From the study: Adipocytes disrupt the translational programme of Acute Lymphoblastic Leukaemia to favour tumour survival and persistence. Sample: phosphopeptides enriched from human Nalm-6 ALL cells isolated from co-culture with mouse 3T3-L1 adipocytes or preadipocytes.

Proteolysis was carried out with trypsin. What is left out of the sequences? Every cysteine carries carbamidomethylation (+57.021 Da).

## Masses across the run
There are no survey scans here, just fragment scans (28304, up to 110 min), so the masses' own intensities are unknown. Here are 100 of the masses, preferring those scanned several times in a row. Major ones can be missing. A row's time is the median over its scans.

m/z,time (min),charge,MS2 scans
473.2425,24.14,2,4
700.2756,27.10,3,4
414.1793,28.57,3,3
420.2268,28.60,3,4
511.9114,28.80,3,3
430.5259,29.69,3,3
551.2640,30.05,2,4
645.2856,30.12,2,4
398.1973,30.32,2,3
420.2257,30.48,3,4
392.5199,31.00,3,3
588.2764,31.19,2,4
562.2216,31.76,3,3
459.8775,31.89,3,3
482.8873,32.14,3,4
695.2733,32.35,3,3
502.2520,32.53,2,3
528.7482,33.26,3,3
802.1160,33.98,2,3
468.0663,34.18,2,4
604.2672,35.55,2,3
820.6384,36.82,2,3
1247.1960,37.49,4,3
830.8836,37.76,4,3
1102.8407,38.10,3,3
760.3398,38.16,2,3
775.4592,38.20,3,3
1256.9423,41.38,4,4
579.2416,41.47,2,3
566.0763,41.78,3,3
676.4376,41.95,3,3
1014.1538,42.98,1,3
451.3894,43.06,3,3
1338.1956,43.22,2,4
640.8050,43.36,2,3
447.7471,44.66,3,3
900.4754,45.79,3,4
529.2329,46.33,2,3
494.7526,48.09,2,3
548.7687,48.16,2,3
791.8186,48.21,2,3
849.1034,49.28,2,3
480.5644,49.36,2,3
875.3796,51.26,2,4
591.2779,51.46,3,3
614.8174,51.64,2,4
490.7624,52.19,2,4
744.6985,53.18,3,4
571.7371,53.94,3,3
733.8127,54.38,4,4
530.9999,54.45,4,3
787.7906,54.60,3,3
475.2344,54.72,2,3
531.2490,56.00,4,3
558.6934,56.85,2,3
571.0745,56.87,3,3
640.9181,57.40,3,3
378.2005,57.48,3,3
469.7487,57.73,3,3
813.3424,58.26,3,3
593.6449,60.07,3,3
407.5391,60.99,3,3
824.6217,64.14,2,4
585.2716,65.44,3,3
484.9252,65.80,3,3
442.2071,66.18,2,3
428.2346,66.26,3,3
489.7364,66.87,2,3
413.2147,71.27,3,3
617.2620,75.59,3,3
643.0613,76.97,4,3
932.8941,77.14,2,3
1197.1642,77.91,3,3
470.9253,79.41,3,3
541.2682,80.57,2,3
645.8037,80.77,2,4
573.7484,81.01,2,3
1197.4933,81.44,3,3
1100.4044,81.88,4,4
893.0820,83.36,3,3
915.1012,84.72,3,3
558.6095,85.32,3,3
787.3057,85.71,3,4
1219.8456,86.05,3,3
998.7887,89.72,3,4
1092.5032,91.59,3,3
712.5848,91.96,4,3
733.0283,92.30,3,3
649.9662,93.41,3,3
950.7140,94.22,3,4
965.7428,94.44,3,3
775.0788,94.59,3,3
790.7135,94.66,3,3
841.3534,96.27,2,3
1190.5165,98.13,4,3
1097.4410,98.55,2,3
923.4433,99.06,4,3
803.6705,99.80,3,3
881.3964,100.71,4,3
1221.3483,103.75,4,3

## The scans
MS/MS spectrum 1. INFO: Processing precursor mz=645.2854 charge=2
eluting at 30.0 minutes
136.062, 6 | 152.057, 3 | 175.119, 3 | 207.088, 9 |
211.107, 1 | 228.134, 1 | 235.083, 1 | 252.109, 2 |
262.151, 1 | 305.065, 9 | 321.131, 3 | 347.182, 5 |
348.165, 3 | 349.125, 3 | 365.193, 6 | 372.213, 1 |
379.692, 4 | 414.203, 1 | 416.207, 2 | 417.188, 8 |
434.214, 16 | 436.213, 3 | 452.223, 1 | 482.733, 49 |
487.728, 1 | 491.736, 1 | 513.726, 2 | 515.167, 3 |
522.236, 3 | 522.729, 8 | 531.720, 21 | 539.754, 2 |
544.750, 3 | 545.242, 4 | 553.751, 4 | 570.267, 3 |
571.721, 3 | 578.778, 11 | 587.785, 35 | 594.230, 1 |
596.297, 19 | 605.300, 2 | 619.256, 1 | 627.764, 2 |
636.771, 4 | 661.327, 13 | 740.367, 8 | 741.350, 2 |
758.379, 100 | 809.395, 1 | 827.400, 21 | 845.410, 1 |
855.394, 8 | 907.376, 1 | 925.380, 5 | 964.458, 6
Annotation: {"175.12": "y1", "211.11": "b2-NH3", "228.13": "b2", "252.11": "internal-NH", "262.15": "y2", "305.07": "internal-HS(+79.97)", "347.18": "b3-H2O", "348.17": "b3-NH3", "365.19": "b3", "379.69": "y7^2+", "414.20": "y8-H3PO4^2+", "434.21": "b4-H3PO4", "436.21": "y4", "482.73": "y9-H3PO4^2+", "515.17": "b4-NH3", "531.72": "y9^2+", "539.75": "y10-H3PO4^2+", "596.30": "parent-H3PO4^2+", "636.77": "parent-NH3^2+", "661.33": "y6", "740.37": "y7-H2O", "741.35": "y7-NH3", "758.38": "y7", "827.40": "y8-H3PO4", "907.38": "y8-H2O", "925.38": "y8", "964.46": "y9-H3PO4"}
Suggested sequence: LNHS(+79.97)PPQSSSR
P(correct): 0.99
Close rivals: none

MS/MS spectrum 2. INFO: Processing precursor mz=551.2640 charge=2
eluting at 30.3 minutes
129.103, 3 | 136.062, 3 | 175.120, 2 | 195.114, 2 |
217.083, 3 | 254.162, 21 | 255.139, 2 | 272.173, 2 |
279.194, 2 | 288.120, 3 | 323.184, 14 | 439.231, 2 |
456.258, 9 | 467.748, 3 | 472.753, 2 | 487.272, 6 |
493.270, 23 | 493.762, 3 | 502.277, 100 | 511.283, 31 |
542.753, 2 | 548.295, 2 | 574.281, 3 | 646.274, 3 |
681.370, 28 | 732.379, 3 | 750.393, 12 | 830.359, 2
Annotation: {"175.12": "y1", "254.16": "b2", "272.17": "y2", "323.18": "b3-H3PO4", "439.23": "y4-NH3", "456.26": "y4", "502.28": "parent-H3PO4^2+", "542.75": "parent-NH3^2+", "548.30": "b5-H3PO4", "646.27": "b5", "681.37": "y6", "732.38": "b7-H3PO4", "750.39": "y7-H3PO4", "830.36": "b7"}
Suggested sequence: RPS(+79.97)PQPSPR
P(correct): 0.95
Close rivals: none

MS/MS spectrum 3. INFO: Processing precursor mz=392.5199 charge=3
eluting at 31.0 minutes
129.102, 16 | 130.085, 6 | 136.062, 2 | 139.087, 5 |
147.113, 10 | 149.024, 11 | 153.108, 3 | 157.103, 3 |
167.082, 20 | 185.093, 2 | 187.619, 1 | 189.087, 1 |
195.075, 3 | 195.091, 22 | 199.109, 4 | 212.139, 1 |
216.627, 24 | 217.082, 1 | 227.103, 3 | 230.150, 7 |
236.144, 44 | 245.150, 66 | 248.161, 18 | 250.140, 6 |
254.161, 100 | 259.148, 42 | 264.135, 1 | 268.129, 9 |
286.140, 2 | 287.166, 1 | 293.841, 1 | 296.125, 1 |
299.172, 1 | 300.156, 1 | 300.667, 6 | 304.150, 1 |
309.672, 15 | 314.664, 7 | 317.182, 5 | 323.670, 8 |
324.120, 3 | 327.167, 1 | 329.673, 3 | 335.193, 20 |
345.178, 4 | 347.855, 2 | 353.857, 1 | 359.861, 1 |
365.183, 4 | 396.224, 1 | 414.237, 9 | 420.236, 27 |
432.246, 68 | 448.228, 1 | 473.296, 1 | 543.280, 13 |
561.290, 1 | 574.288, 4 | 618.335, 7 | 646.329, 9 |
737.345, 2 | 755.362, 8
Annotation: {"129.10": "y1-H2O", "130.09": "y1-NH3", "147.11": "y1", "167.08": "internal-PS-H2O", "185.09": "internal-PS", "189.09": "internal-ST", "199.11": "internal-PE-CO", "216.63": "y4^2+", "227.10": "internal-PE", "230.15": "y2-H2O", "248.16": "y2", "254.16": "b2", "259.15": "b5-H3PO4^2+", "268.13": "internal-PST-H2O", "286.14": "internal-PST", "317.18": "y3-H2O", "323.67": "b6-H3PO4^2+", "329.67": "y6^2+", "335.19": "y3", "359.86": "parent-H3PO4^3+", "414.24": "y4-H2O", "420.24": "b4-H3PO4", "432.25": "y4", "543.28": "y5-H2O", "561.29": "y5", "646.33": "b6-H3PO4"}
Suggested sequence: RPPS(+79.97)PEPSTK
P(correct): 0.99
Close rivals: none

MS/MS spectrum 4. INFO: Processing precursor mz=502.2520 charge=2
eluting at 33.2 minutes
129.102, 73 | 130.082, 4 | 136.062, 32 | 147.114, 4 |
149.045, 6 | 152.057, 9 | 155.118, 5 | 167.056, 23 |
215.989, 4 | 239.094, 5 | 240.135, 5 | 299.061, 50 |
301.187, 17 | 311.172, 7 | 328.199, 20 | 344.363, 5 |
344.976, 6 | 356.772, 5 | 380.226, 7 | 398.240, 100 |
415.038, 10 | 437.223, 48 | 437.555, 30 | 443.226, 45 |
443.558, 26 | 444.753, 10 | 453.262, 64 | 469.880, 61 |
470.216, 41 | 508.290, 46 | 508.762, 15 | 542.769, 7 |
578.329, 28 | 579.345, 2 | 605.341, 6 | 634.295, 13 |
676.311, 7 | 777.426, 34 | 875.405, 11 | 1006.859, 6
Annotation: {"129.10": "y1-H2O", "147.11": "y1", "240.14": "b3-NH3", "301.19": "y3", "311.17": "b4-NH3", "328.20": "b4", "398.24": "y4", "453.26": "parent-H3PO4^2+", "508.29": "b6-H3PO4", "578.33": "y6-H3PO4", "605.34": "b7-H3PO4", "676.31": "y6", "777.43": "y9-H3PO4", "875.41": "y9"}
Suggested sequence: KGAAPT(+79.97)PPGK
P(correct): 0.99
Close rivals: none

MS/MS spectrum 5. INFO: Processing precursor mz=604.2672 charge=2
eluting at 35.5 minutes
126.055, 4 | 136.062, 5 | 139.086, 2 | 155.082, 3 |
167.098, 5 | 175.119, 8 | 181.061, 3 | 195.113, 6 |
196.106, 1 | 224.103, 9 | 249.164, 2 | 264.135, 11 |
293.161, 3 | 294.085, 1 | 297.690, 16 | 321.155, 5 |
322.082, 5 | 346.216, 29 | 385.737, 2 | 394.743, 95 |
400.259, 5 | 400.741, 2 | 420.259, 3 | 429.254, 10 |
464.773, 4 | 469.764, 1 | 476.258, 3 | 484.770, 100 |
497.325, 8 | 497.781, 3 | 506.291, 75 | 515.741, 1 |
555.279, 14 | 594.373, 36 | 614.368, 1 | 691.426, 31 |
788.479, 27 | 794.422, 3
Annotation: {"155.08": "b2-H3PO4", "175.12": "y1", "195.11": "internal-PP", "297.69": "y5^2+", "322.08": "b3-H3PO4", "346.22": "y6^2+", "394.74": "y7^2+", "420.26": "internal-PPPK", "429.25": "y8-H3PO4^2+", "464.77": "y9-H3PO4^2+", "497.33": "y4", "555.28": "parent-H3PO4^2+", "594.37": "y5", "614.37": "internal-PPPPPK", "691.43": "y6", "788.48": "y7"}
Suggested sequence: T(+79.97)AS(+79.97)PPPPPKR
P(correct): 0.99
Close rivals: none

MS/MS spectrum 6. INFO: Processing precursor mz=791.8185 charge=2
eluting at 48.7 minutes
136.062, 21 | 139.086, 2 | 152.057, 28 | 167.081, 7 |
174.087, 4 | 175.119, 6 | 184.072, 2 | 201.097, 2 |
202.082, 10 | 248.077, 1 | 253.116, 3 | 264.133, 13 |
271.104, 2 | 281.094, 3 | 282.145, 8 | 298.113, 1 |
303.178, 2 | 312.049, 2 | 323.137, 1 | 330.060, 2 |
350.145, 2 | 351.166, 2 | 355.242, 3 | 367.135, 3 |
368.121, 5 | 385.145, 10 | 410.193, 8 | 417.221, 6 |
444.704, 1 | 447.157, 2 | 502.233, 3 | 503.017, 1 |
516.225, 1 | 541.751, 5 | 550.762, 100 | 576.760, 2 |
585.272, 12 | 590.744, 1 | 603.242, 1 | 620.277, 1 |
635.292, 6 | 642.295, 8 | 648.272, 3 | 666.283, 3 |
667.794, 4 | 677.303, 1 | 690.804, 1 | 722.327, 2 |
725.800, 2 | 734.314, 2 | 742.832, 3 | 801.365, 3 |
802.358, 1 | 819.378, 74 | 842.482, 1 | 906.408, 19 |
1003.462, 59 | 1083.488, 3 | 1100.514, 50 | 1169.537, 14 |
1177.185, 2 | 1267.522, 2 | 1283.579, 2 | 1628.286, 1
Annotation: {"174.09": "a2", "175.12": "y1", "184.07": "b2-H2O", "202.08": "b2", "264.13": "internal-PPS-H2O", "282.15": "internal-PPS", "298.11": "b3-H2O", "303.18": "y2", "385.15": "b4-H3PO4", "410.19": "y7^2+", "417.22": "y3", "444.70": "y8-H2O^2+", "502.23": "y9^2+", "541.75": "y10-H2O^2+", "550.76": "y10^2+", "585.27": "y11-H3PO4^2+", "635.29": "y5", "642.30": "y12-H3PO4^2+", "666.28": "b7-H3PO4", "722.33": "y6", "725.80": "y13-H2O^2+", "742.83": "parent-H3PO4^2+", "801.37": "y7-H2O", "802.36": "y7-NH3", "819.38": "y7", "906.41": "y8", "1003.46": "y9", "1083.49": "y10-NH3", "1100.51": "y10", "1169.54": "y11-H3PO4", "1267.52": "y11", "1283.58": "y12-H3PO4"}
Suggested sequence: NSNS(+79.97)PPSPSSMNQR
P(correct): 0.99
Close rivals: none

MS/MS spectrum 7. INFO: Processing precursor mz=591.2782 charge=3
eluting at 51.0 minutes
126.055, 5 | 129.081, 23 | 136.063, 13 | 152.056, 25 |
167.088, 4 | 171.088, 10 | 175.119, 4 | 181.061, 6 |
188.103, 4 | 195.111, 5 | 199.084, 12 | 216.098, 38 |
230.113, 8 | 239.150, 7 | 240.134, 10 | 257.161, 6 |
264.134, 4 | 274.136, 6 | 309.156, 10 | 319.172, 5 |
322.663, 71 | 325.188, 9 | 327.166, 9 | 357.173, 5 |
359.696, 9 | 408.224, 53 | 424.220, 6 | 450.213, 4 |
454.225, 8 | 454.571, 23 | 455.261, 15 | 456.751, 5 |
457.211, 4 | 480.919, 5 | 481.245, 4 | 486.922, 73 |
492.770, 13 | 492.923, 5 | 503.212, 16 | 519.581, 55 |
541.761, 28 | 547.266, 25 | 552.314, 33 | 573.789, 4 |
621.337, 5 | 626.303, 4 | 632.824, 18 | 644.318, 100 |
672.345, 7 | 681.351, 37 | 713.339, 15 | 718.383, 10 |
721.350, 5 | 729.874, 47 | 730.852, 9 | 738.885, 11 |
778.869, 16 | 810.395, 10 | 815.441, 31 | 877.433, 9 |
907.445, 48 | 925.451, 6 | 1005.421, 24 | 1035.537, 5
Annotation: {"175.12": "y1", "188.10": "a2", "195.11": "internal-PP", "216.10": "b2", "230.11": "internal-TQ", "257.16": "internal-QK", "274.14": "y5^2+", "309.16": "internal-NPP", "319.17": "y3", "322.66": "y6^2+", "327.17": "internal-PTQ", "357.17": "y7-H3PO4^2+", "424.22": "b8-NH3^2+", "450.21": "y4", "454.23": "y9-H3PO4^2+", "455.26": "internal-PTQK", "503.21": "y9^2+", "519.58": "y14^3+", "547.27": "y5", "552.31": "internal-PPTQK", "626.30": "y6-H2O", "632.82": "y12-H3PO4^2+", "644.32": "y6", "681.35": "y13-H3PO4^2+", "713.34": "y7-H3PO4", "729.87": "y14-H3PO4^2+", "778.87": "y14^2+", "810.40": "y8-H3PO4", "907.45": "y9-H3PO4", "1005.42": "y9", "1035.54": "y10-H3PO4"}
Suggested sequence: TNPPTQKPPS(+79.97)PPMSGR
P(correct): 0.99
Close rivals: none

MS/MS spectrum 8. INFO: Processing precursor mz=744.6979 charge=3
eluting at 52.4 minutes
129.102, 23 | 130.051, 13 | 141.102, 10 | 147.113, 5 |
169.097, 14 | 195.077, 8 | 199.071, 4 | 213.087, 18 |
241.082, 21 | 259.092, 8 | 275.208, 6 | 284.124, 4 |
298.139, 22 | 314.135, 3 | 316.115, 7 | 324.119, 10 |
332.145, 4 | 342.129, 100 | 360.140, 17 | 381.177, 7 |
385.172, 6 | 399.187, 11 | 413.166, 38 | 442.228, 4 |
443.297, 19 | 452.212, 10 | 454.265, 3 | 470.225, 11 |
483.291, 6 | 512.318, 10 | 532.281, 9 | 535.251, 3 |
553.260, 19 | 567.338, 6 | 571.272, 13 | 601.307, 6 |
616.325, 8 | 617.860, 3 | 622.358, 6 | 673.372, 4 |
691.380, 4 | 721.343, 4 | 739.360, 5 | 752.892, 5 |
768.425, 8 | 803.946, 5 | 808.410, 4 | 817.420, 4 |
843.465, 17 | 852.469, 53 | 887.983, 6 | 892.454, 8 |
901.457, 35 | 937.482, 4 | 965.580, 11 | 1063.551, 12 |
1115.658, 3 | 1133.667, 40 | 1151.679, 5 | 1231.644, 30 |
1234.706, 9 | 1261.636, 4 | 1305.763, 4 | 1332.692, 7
Annotation: {"129.10": "y1-H2O", "130.05": "b1", "141.10": "internal-AP-CO", "147.11": "y1", "169.10": "internal-AP", "241.08": "b2-H2O", "259.09": "b2", "275.21": "y2", "298.14": "internal-PAE", "332.15": "a3", "342.13": "b3-H2O", "360.14": "b3", "399.19": "internal-ETAP", "413.17": "b4-H2O", "443.30": "y4", "454.27": "internal-PVEK", "470.23": "internal-PAETA", "483.29": "y9-H3PO4^2+", "512.32": "y5-H3PO4", "532.28": "y9^2+", "567.34": "y11-H3PO4^2+", "571.27": "internal-PAETAT", "616.33": "y11^2+", "617.86": "y12-H3PO4^2+", "622.36": "internal-PAPVEK", "752.89": "y14^2+", "768.43": "y15-H3PO4^2+", "803.95": "y16-H3PO4^2+", "808.41": "y15-H2O^2+", "817.42": "y15^2+", "852.47": "y17-H3PO4^2+", "887.98": "y18-H3PO4^2+", "892.45": "y17-H2O^2+", "901.46": "y17^2+", "965.58": "y9-H3PO4", "1063.55": "y9", "1133.67": "y11-H3PO4", "1231.64": "y11", "1234.71": "y12-H3PO4", "1305.76": "y13-H3PO4", "1332.69": "y12"}
Suggested sequence: (+42.01)-SETAPAETATPAPVEKS(+79.97)PAKK
P(correct): 0.99
Close rivals: none

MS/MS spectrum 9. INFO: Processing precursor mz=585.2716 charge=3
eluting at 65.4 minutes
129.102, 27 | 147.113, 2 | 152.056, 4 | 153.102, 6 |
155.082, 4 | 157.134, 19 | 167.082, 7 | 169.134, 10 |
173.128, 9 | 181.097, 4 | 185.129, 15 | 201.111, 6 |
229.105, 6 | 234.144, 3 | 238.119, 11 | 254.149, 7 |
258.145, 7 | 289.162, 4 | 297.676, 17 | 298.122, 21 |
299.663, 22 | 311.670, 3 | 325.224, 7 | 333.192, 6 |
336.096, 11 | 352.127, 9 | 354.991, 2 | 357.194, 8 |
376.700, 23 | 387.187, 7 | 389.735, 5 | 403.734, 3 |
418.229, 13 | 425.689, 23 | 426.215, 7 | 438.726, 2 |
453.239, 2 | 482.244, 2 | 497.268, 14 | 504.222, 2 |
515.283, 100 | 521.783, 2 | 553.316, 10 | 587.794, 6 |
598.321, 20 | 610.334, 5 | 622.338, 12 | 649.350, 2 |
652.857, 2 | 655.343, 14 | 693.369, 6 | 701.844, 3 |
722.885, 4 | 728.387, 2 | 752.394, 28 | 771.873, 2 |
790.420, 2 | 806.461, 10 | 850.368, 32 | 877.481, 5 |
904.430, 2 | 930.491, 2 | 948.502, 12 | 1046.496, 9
Annotation: {"129.10": "y1-H2O", "147.11": "y1", "155.08": "internal-PG", "157.13": "a2", "185.13": "b2", "234.14": "y2", "254.15": "b3-H3PO4", "258.15": "y5^2+", "299.66": "y6-H3PO4^2+", "325.22": "internal-KPV", "336.10": "internal-AS(+79.97)P", "352.13": "b3", "357.19": "internal-PMK", "376.70": "y8-H3PO4^2+", "403.73": "b8-H3PO4^2+", "418.23": "y4", "425.69": "y8^2+", "482.24": "b5-H3PO4", "497.27": "y5-H2O", "515.28": "y5", "553.32": "internal-PMKPV", "587.79": "y11^2+", "598.32": "y6-H3PO4", "610.33": "b6-H3PO4", "652.86": "y13-H3PO4^2+", "655.34": "y7-H3PO4", "701.84": "y13^2+", "752.39": "y8-H3PO4", "771.87": "y15-H3PO4^2+", "806.46": "b8-H3PO4", "850.37": "y8", "904.43": "b8", "1046.50": "y10"}
Suggested sequence: LAS(+79.97)PMKPVPGT(+79.97)PPSSK
P(correct): 0.99
Close rivals: none

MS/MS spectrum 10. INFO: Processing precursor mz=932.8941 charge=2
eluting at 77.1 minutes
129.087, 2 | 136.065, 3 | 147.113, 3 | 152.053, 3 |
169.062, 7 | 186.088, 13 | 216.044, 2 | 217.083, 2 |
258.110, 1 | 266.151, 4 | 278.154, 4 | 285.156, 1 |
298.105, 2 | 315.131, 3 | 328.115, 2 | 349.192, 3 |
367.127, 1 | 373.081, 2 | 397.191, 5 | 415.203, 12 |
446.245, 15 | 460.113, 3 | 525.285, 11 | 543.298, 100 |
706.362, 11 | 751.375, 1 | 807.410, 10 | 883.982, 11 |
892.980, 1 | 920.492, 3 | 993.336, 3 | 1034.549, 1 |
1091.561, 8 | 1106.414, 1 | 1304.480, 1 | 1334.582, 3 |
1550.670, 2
Annotation: {"147.11": "y1", "169.06": "b2-NH3", "186.09": "b2", "216.04": "imm. Y(ph)", "217.08": "internal-ES", "258.11": "internal-QE", "266.15": "internal-PPA", "278.15": "y2", "285.16": "internal-GNI", "298.11": "b3-NH3", "315.13": "b3", "349.19": "y3", "373.08": "internal-EY(+79.97)", "397.19": "internal-PPAM", "446.25": "y4", "460.11": "internal-SEY(+79.97)", "543.30": "y5", "706.36": "y6", "807.41": "y7", "920.49": "y8", "1091.56": "y10", "1304.48": "b11-H2O", "1334.58": "y11", "1550.67": "y13"}
Suggested sequence: GQESEY(+79.97)GNITYPPAMK
P(correct): 0.90
Close rivals: GQES(+79.97)EYGNITYPPAMK 0.10

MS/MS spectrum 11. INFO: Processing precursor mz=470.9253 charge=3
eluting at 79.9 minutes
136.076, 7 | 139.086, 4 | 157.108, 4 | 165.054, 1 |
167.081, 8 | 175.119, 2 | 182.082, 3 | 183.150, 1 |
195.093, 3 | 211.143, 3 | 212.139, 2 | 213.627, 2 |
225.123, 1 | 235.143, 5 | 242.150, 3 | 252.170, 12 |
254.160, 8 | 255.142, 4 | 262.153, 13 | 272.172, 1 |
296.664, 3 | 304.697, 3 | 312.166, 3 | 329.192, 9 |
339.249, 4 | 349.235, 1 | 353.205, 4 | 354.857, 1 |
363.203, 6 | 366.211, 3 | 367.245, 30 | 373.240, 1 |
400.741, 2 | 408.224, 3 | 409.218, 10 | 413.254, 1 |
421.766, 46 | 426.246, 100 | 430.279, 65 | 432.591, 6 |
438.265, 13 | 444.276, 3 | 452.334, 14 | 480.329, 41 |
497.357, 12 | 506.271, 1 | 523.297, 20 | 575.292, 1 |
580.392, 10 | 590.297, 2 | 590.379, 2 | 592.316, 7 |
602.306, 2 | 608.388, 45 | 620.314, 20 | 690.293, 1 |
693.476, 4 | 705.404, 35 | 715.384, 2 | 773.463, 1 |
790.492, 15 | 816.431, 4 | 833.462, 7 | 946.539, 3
Annotation: {"157.11": "y1-H2O", "175.12": "y1", "183.15": "internal-PI-CO", "211.14": "internal-PI", "213.63": "y4^2+", "242.15": "internal-LQ", "254.16": "b2", "255.14": "y2-NH3", "262.15": "y5^2+", "272.17": "y2", "296.66": "y6-H3PO4^2+", "304.70": "b5^2+", "312.17": "y3-NH3", "329.19": "y3", "339.25": "a3", "349.24": "b3-H2O", "353.21": "y7-H3PO4^2+", "367.25": "b3", "409.22": "y4-NH3", "426.25": "y4", "438.27": "parent-H3PO4^3+", "444.28": "b8-H3PO4^2+", "452.33": "a4", "480.33": "b4", "506.27": "y5-NH3", "523.30": "y5", "580.39": "a5", "590.38": "b5-H2O", "592.32": "y6-H3PO4", "608.39": "b5", "690.29": "y6", "705.40": "y7-H3PO4", "790.49": "b7-H3PO4", "833.46": "y8-H3PO4", "946.54": "y9-H3PO4"}
Suggested sequence: RPILQLS(+79.97)PPGPR
P(correct): 0.99
Close rivals: none

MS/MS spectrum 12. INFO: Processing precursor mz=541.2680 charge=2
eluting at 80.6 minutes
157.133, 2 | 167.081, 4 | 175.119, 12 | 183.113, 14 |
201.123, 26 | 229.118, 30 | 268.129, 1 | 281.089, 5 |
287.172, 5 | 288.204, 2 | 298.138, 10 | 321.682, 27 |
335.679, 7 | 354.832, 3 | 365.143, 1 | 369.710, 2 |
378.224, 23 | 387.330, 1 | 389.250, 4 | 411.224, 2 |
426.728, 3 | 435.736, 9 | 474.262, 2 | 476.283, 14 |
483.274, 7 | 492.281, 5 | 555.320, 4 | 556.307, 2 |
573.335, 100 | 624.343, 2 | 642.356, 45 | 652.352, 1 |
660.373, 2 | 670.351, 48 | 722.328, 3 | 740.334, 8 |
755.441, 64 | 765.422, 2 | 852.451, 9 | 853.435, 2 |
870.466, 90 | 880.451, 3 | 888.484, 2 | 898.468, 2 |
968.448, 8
Annotation: {"175.12": "y1", "201.12": "a2", "229.12": "b2", "281.09": "internal-IS(+79.97)", "287.17": "y5^2+", "288.20": "y2", "321.68": "y6-H3PO4^2+", "378.22": "y7-H3PO4^2+", "389.25": "y3", "411.22": "b4-H3PO4", "435.74": "y8-H3PO4^2+", "476.28": "y4", "492.28": "parent-H3PO4^2+", "555.32": "y5-H2O", "556.31": "y5-NH3", "573.34": "y5", "642.36": "y6-H3PO4", "722.33": "y6-H2O", "740.33": "y6", "755.44": "y7-H3PO4", "870.47": "y8-H3PO4", "968.45": "y8"}
Suggested sequence: IDIS(+79.97)PSTLR
P(correct): 0.99
Close rivals: none

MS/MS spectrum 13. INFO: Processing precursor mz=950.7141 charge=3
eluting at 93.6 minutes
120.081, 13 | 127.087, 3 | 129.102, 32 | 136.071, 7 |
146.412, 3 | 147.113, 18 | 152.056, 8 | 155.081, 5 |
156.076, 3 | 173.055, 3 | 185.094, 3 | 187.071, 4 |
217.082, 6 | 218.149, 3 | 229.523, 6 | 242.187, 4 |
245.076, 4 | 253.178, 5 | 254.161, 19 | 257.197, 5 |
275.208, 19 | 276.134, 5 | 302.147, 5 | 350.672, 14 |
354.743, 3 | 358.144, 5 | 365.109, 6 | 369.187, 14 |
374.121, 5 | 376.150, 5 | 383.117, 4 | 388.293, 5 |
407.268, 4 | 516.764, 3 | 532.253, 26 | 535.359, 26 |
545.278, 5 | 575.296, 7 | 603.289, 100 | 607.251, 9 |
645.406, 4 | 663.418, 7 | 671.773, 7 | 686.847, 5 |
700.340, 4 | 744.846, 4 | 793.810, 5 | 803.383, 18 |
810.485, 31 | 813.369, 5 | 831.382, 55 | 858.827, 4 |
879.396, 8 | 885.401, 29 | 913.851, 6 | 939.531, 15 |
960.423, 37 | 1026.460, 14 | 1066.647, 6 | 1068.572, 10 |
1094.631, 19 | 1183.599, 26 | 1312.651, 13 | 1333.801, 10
Annotation: {"120.08": "imm. F", "129.10": "y1-H2O", "147.11": "y1", "217.08": "internal-DE-CO", "242.19": "internal-IK", "245.08": "internal-DE", "254.16": "b2", "257.20": "y2-H2O", "275.21": "y2", "276.13": "internal-FQ", "302.15": "b5^2+", "350.67": "b6^2+", "358.14": "internal-PME", "369.19": "b3", "374.12": "internal-DEE", "376.15": "internal-PDY", "388.29": "y3", "532.25": "b4", "535.36": "y4", "575.30": "a5", "603.29": "b5", "663.42": "y5", "700.34": "b6", "803.38": "a7", "810.49": "y6", "813.37": "b7-H2O", "831.38": "b7", "939.53": "y7", "960.42": "b8", "1068.57": "y8", "1183.60": "y9", "1312.65": "y10"}
Suggested sequence: RPDYAPMES(+79.97)S(+79.97)DEEDEEFQFIKK
P(correct): 0.99
Close rivals: none

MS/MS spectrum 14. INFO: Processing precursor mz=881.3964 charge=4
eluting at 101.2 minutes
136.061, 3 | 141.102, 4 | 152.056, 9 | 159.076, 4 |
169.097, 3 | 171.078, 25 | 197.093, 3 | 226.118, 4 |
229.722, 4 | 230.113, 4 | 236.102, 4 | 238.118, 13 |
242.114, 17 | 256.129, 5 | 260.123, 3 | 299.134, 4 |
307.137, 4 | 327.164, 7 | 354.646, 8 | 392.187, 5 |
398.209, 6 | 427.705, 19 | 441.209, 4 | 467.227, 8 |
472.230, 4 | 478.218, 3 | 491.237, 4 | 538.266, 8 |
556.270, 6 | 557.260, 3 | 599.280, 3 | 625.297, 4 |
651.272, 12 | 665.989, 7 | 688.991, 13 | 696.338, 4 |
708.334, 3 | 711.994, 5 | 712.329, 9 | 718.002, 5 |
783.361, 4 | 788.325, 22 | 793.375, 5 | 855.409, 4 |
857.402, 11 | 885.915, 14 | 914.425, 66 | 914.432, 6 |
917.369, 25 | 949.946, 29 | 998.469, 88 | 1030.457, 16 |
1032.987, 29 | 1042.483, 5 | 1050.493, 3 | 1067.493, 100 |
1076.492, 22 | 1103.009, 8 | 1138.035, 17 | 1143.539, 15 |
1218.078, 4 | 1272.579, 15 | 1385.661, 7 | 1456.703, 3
Annotation: {"141.10": "internal-AP-CO", "159.08": "internal-SA", "169.10": "internal-AP", "171.08": "b2-H2O", "226.12": "internal-PAG", "230.11": "internal-SAA", "238.12": "internal-APS-H2O", "242.11": "b3-H2O", "256.13": "internal-APS", "260.12": "b3", "327.16": "internal-APSA", "491.24": "y4", "651.27": "y5", "665.99": "y19^3+", "788.33": "y6", "793.38": "y13^2+", "857.40": "y15^2+", "885.92": "y16^2+", "914.43": "y17^2+", "917.37": "y7", "949.95": "y18^2+", "998.47": "y19^2+", "1030.46": "y8", "1032.99": "y20-H3PO4^2+", "1042.48": "b13-H2O", "1076.49": "y21-H3PO4^2+", "1143.54": "y9", "1272.58": "y10", "1385.66": "y11", "1456.70": "y12"}
Suggested sequence: STAPSAAASASASAAASS(+79.97)PAGGGAEALELLEHCGVCR
P(correct): 0.70
Close rivals: STAPSAAAS(+79.97)ASASAAASSPAGGGAEALELLEHCGVCR 0.05; STAPS(+79.97)AAASASASAAASSPAGGGAEALELLEHCGVCR 0.05; STAPSAAASAS(+79.97)ASAAASSPAGGGAEALELLEHCGVCR 0.05

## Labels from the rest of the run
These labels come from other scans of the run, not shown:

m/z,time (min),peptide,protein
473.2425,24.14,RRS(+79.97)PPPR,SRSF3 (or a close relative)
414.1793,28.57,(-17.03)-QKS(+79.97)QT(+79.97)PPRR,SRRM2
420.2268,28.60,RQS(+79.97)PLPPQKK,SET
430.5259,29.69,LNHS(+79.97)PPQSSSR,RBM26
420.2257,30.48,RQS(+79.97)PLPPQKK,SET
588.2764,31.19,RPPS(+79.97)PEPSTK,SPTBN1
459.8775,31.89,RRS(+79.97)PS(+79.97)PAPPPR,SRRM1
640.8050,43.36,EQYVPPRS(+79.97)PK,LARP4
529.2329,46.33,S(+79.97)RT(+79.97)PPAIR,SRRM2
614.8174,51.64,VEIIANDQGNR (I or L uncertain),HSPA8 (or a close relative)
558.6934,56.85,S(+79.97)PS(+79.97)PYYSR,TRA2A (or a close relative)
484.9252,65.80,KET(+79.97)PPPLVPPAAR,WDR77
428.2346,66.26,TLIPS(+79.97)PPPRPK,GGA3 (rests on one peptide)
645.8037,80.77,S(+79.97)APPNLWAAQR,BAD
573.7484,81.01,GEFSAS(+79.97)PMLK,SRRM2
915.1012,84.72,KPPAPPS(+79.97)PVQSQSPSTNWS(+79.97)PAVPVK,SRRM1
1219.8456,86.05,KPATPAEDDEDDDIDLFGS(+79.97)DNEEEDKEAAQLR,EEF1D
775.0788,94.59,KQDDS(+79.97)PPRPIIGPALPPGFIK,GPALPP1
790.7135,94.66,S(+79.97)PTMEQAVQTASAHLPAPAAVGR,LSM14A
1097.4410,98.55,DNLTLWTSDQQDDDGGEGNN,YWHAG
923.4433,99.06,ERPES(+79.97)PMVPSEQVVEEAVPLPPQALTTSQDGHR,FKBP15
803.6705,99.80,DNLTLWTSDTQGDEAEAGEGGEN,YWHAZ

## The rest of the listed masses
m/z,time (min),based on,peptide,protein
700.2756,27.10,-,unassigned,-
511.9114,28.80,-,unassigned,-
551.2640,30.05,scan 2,RPS(+79.97)PQPSPR,SRRM2
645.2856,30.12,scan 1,LNHS(+79.97)PPQSSSR,RBM26
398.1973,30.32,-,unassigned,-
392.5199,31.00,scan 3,RPPS(+79.97)PEPSTK,SPTBN1
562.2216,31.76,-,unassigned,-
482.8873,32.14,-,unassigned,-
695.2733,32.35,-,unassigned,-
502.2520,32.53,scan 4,KGAAPT(+79.97)PPGK,TCOF1
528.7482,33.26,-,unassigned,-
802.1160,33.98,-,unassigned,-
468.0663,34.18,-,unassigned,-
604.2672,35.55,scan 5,T(+79.97)AS(+79.97)PPPPPKR,SRRM1
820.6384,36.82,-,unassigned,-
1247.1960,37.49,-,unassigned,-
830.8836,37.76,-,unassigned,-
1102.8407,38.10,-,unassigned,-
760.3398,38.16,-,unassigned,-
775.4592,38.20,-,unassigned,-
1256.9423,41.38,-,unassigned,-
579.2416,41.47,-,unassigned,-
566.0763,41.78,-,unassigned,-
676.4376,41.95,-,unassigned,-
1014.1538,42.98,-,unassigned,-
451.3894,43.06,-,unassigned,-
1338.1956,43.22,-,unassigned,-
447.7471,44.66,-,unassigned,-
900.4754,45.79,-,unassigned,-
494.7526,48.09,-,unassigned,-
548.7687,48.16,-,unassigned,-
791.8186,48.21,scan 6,NSNS(+79.97)PPSPSSMNQR,IRF2BP2
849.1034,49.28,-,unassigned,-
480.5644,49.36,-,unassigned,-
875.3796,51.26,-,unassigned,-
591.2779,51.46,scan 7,TNPPTQKPPS(+79.97)PPMSGR,ABI1
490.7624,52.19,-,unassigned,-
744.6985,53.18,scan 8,(+42.01)-SETAPAETATPAPVEKS(+79.97)PAKK,H1-5
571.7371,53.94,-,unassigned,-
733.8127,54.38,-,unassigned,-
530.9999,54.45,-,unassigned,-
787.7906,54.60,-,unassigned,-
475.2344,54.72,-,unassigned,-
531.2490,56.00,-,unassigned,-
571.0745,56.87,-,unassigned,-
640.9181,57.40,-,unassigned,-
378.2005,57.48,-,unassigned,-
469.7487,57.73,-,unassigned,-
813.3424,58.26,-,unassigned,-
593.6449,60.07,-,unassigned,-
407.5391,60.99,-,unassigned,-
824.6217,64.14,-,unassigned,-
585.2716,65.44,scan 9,LAS(+79.97)PMKPVPGT(+79.97)PPSSK,MED1
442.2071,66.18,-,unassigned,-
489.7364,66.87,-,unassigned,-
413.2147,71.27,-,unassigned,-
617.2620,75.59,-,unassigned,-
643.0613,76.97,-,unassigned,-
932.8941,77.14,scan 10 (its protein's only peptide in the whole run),GQESEY(+79.97)GNITYPPAMK (site uncertain),PTPN6 (rests on one peptide)
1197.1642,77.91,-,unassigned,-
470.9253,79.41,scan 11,RPILQLS(+79.97)PPGPR,FNBP4
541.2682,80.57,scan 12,IDIS(+79.97)PSTLR,BCLAF1
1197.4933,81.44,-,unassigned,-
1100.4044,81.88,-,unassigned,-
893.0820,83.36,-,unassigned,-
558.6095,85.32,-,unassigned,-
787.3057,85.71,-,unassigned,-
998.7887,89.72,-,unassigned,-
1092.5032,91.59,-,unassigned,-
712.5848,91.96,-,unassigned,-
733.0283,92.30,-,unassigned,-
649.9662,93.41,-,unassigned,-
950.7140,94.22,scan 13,RPDYAPMES(+79.97)S(+79.97)DEEDEEFQFIKK,MFAP1
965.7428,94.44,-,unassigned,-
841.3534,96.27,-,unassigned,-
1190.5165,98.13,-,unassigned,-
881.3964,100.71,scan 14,STAPSAAASASASAAASS(+79.97)PAGGGAEALELLEHCGVCR (site uncertain),TRIM28
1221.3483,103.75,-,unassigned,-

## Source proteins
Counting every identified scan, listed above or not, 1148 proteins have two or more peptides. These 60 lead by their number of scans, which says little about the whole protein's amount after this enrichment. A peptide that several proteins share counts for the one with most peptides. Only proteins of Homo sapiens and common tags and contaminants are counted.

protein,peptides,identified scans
"Serine/arginine repetitive matrix protein 2 (SRRM2, Q9UQ35)",92,232
"Serine/arginine repetitive matrix protein 1 (SRRM1, Q8IYB3)",43,200
"Nucleophosmin (NPM1, P06748)",22,80
"Bcl-2-associated transcription factor 1 (BCLAF1, Q9NYF8)",24,66
"Chromosome alignment-maintaining phosphoprotein 1 (CHAMP1, Q96JM3)",19,52
"Serine protease 1 (PRSS1, P00760, Bos taurus), a common contaminant",19,48
"Thyroid hormone receptor-associated protein 3 (THRAP3, Q9Y2W1)",24,45
"Retinoblastoma-associated protein (RB1, P06400)",14,44
"CapZ-interacting protein (RCSD1, Q6JBY9)",13,42
"Heat shock protein HSP 90-beta (HSP90AB1, P08238)",27,41
"Enolase 1 (ENO1, P00924, Saccharomyces cerevisiae), a common contaminant",17,41
"Treacle protein (TCOF1, Q13428)",20,40
"Nuclear ubiquitous casein and cyclin-dependent kinase substrate 1 (NUCKS1, Q9H1E3)",14,40
"Nucleolin (NCL, P19338)",16,39
"Zinc finger CCCH domain-containing protein 13 (ZC3H13, Q5T200)",18,37
"Transcription intermediary factor 1-beta (TRIM28, Q13263)",11,37
"TP53-binding protein 1 (TP53BP1, Q12888)",21,34
"Apoptotic chromatin condensation inducer in the nucleus (ACIN1, Q9UKV3)",20,32
"Heterogeneous nuclear ribonucleoproteins C1/C2 (HNRNPC, P07910)",8,32
"AT-rich interactive domain-containing protein 1A (ARID1A, O14497)",14,31
"Transformer-2 protein homolog alpha (TRA2A, Q13595)",7,31
"Heterogeneous nuclear ribonucleoprotein U (HNRNPU, Q00839)",14,30
"Ubiquitin-associated protein 2-like (UBAP2L, Q14157)",9,29
"Stathmin (STMN1, P16949)",9,29
"Heat shock cognate 71 kDa protein (HSPA8, P11142)",21,28
"Actin, cytoplasmic 1 (ACTB, P60709)",17,28
"Tubulin alpha-1B chain (TUBA1B, P68363) (or a close relative)",16,28
"Matrin-3 (MATR3, P43243)",8,27
"La-related protein 1 (LARP1, Q6PKG0)",18,26
"DNA topoisomerase 2-beta (TOP2B, Q02880)",11,25
"RNA-binding protein 15 (RBM15, Q96T37)",10,25
"Heat shock protein HSP 90-alpha (HSP90AA1, P07900)",18,24
"A-kinase anchor protein 12 (AKAP12, Q02952)",17,24
"Protein LSM14 homolog A (LSM14A, Q8ND56)",9,24
"Vimentin (VIM, P08670)",19,23
"Coiled-coil domain-containing protein 86 (CCDC86, Q9H6F5)",8,23
"Nuclear mitotic apparatus protein 1 (NUMA1, Q14980)",12,22
"Ataxin-2-like protein (ATXN2L, Q8WWM7)",10,22
"RNA-binding motif protein, X chromosome (RBMX, P38159)",7,22
"Lysine-specific histone demethylase 1A (KDM1A, O60341)",4,22
"Protein SON (SON, P18583)",13,21
"RNA-binding protein 14 (RBM14, Q96PK6)",8,21
"DNA-directed RNA polymerase II subunit RPB1 (POLR2A, P24928)",7,21
"Cofilin-1 (CFL1, P23528)",5,21
"Serine/threonine-protein kinase PRP4 homolog (PRP4K, Q13523)",10,20
"14-3-3 protein epsilon (YWHAE, P62258)",7,20
"Scaffold attachment factor B1 (SAFB, Q15424)",7,20
"Peptidyl-prolyl cis-trans isomerase G (PPIG, Q13427)",6,20
"Interferon regulatory factor 2-binding protein 2 (IRF2BP2, Q7Z5L9)",6,20
"Zinc finger CCCH domain-containing protein 4 (ZC3H4, Q9UPT8)",6,20
"Serine/arginine-rich splicing factor 6 (SRSF6, Q13247)",4,20
"Nuclear receptor corepressor 1 (NCOR1, O75376)",12,19
"Spectrin beta chain, non-erythrocytic 1 (SPTBN1, Q01082)",11,19
"Heterogeneous nuclear ribonucleoproteins A2/B1 (HNRNPA2B1, P22626)",11,19
"Forkhead box protein K1 (FOXK1, P85037)",7,19
"Zinc finger C3HC-type protein 1 (ZC3HC1, Q86WB0)",7,19
"Lamina-associated polypeptide 2, isoforms beta/gamma (TMPO, P42167)",4,19
"Tubulin beta chain (TUBB, P07437)",14,18
"BUD13 homolog (BUD13, Q9BRD0)",11,18
"Mediator of RNA polymerase II transcription subunit 1 (MED1, Q15648)",10,18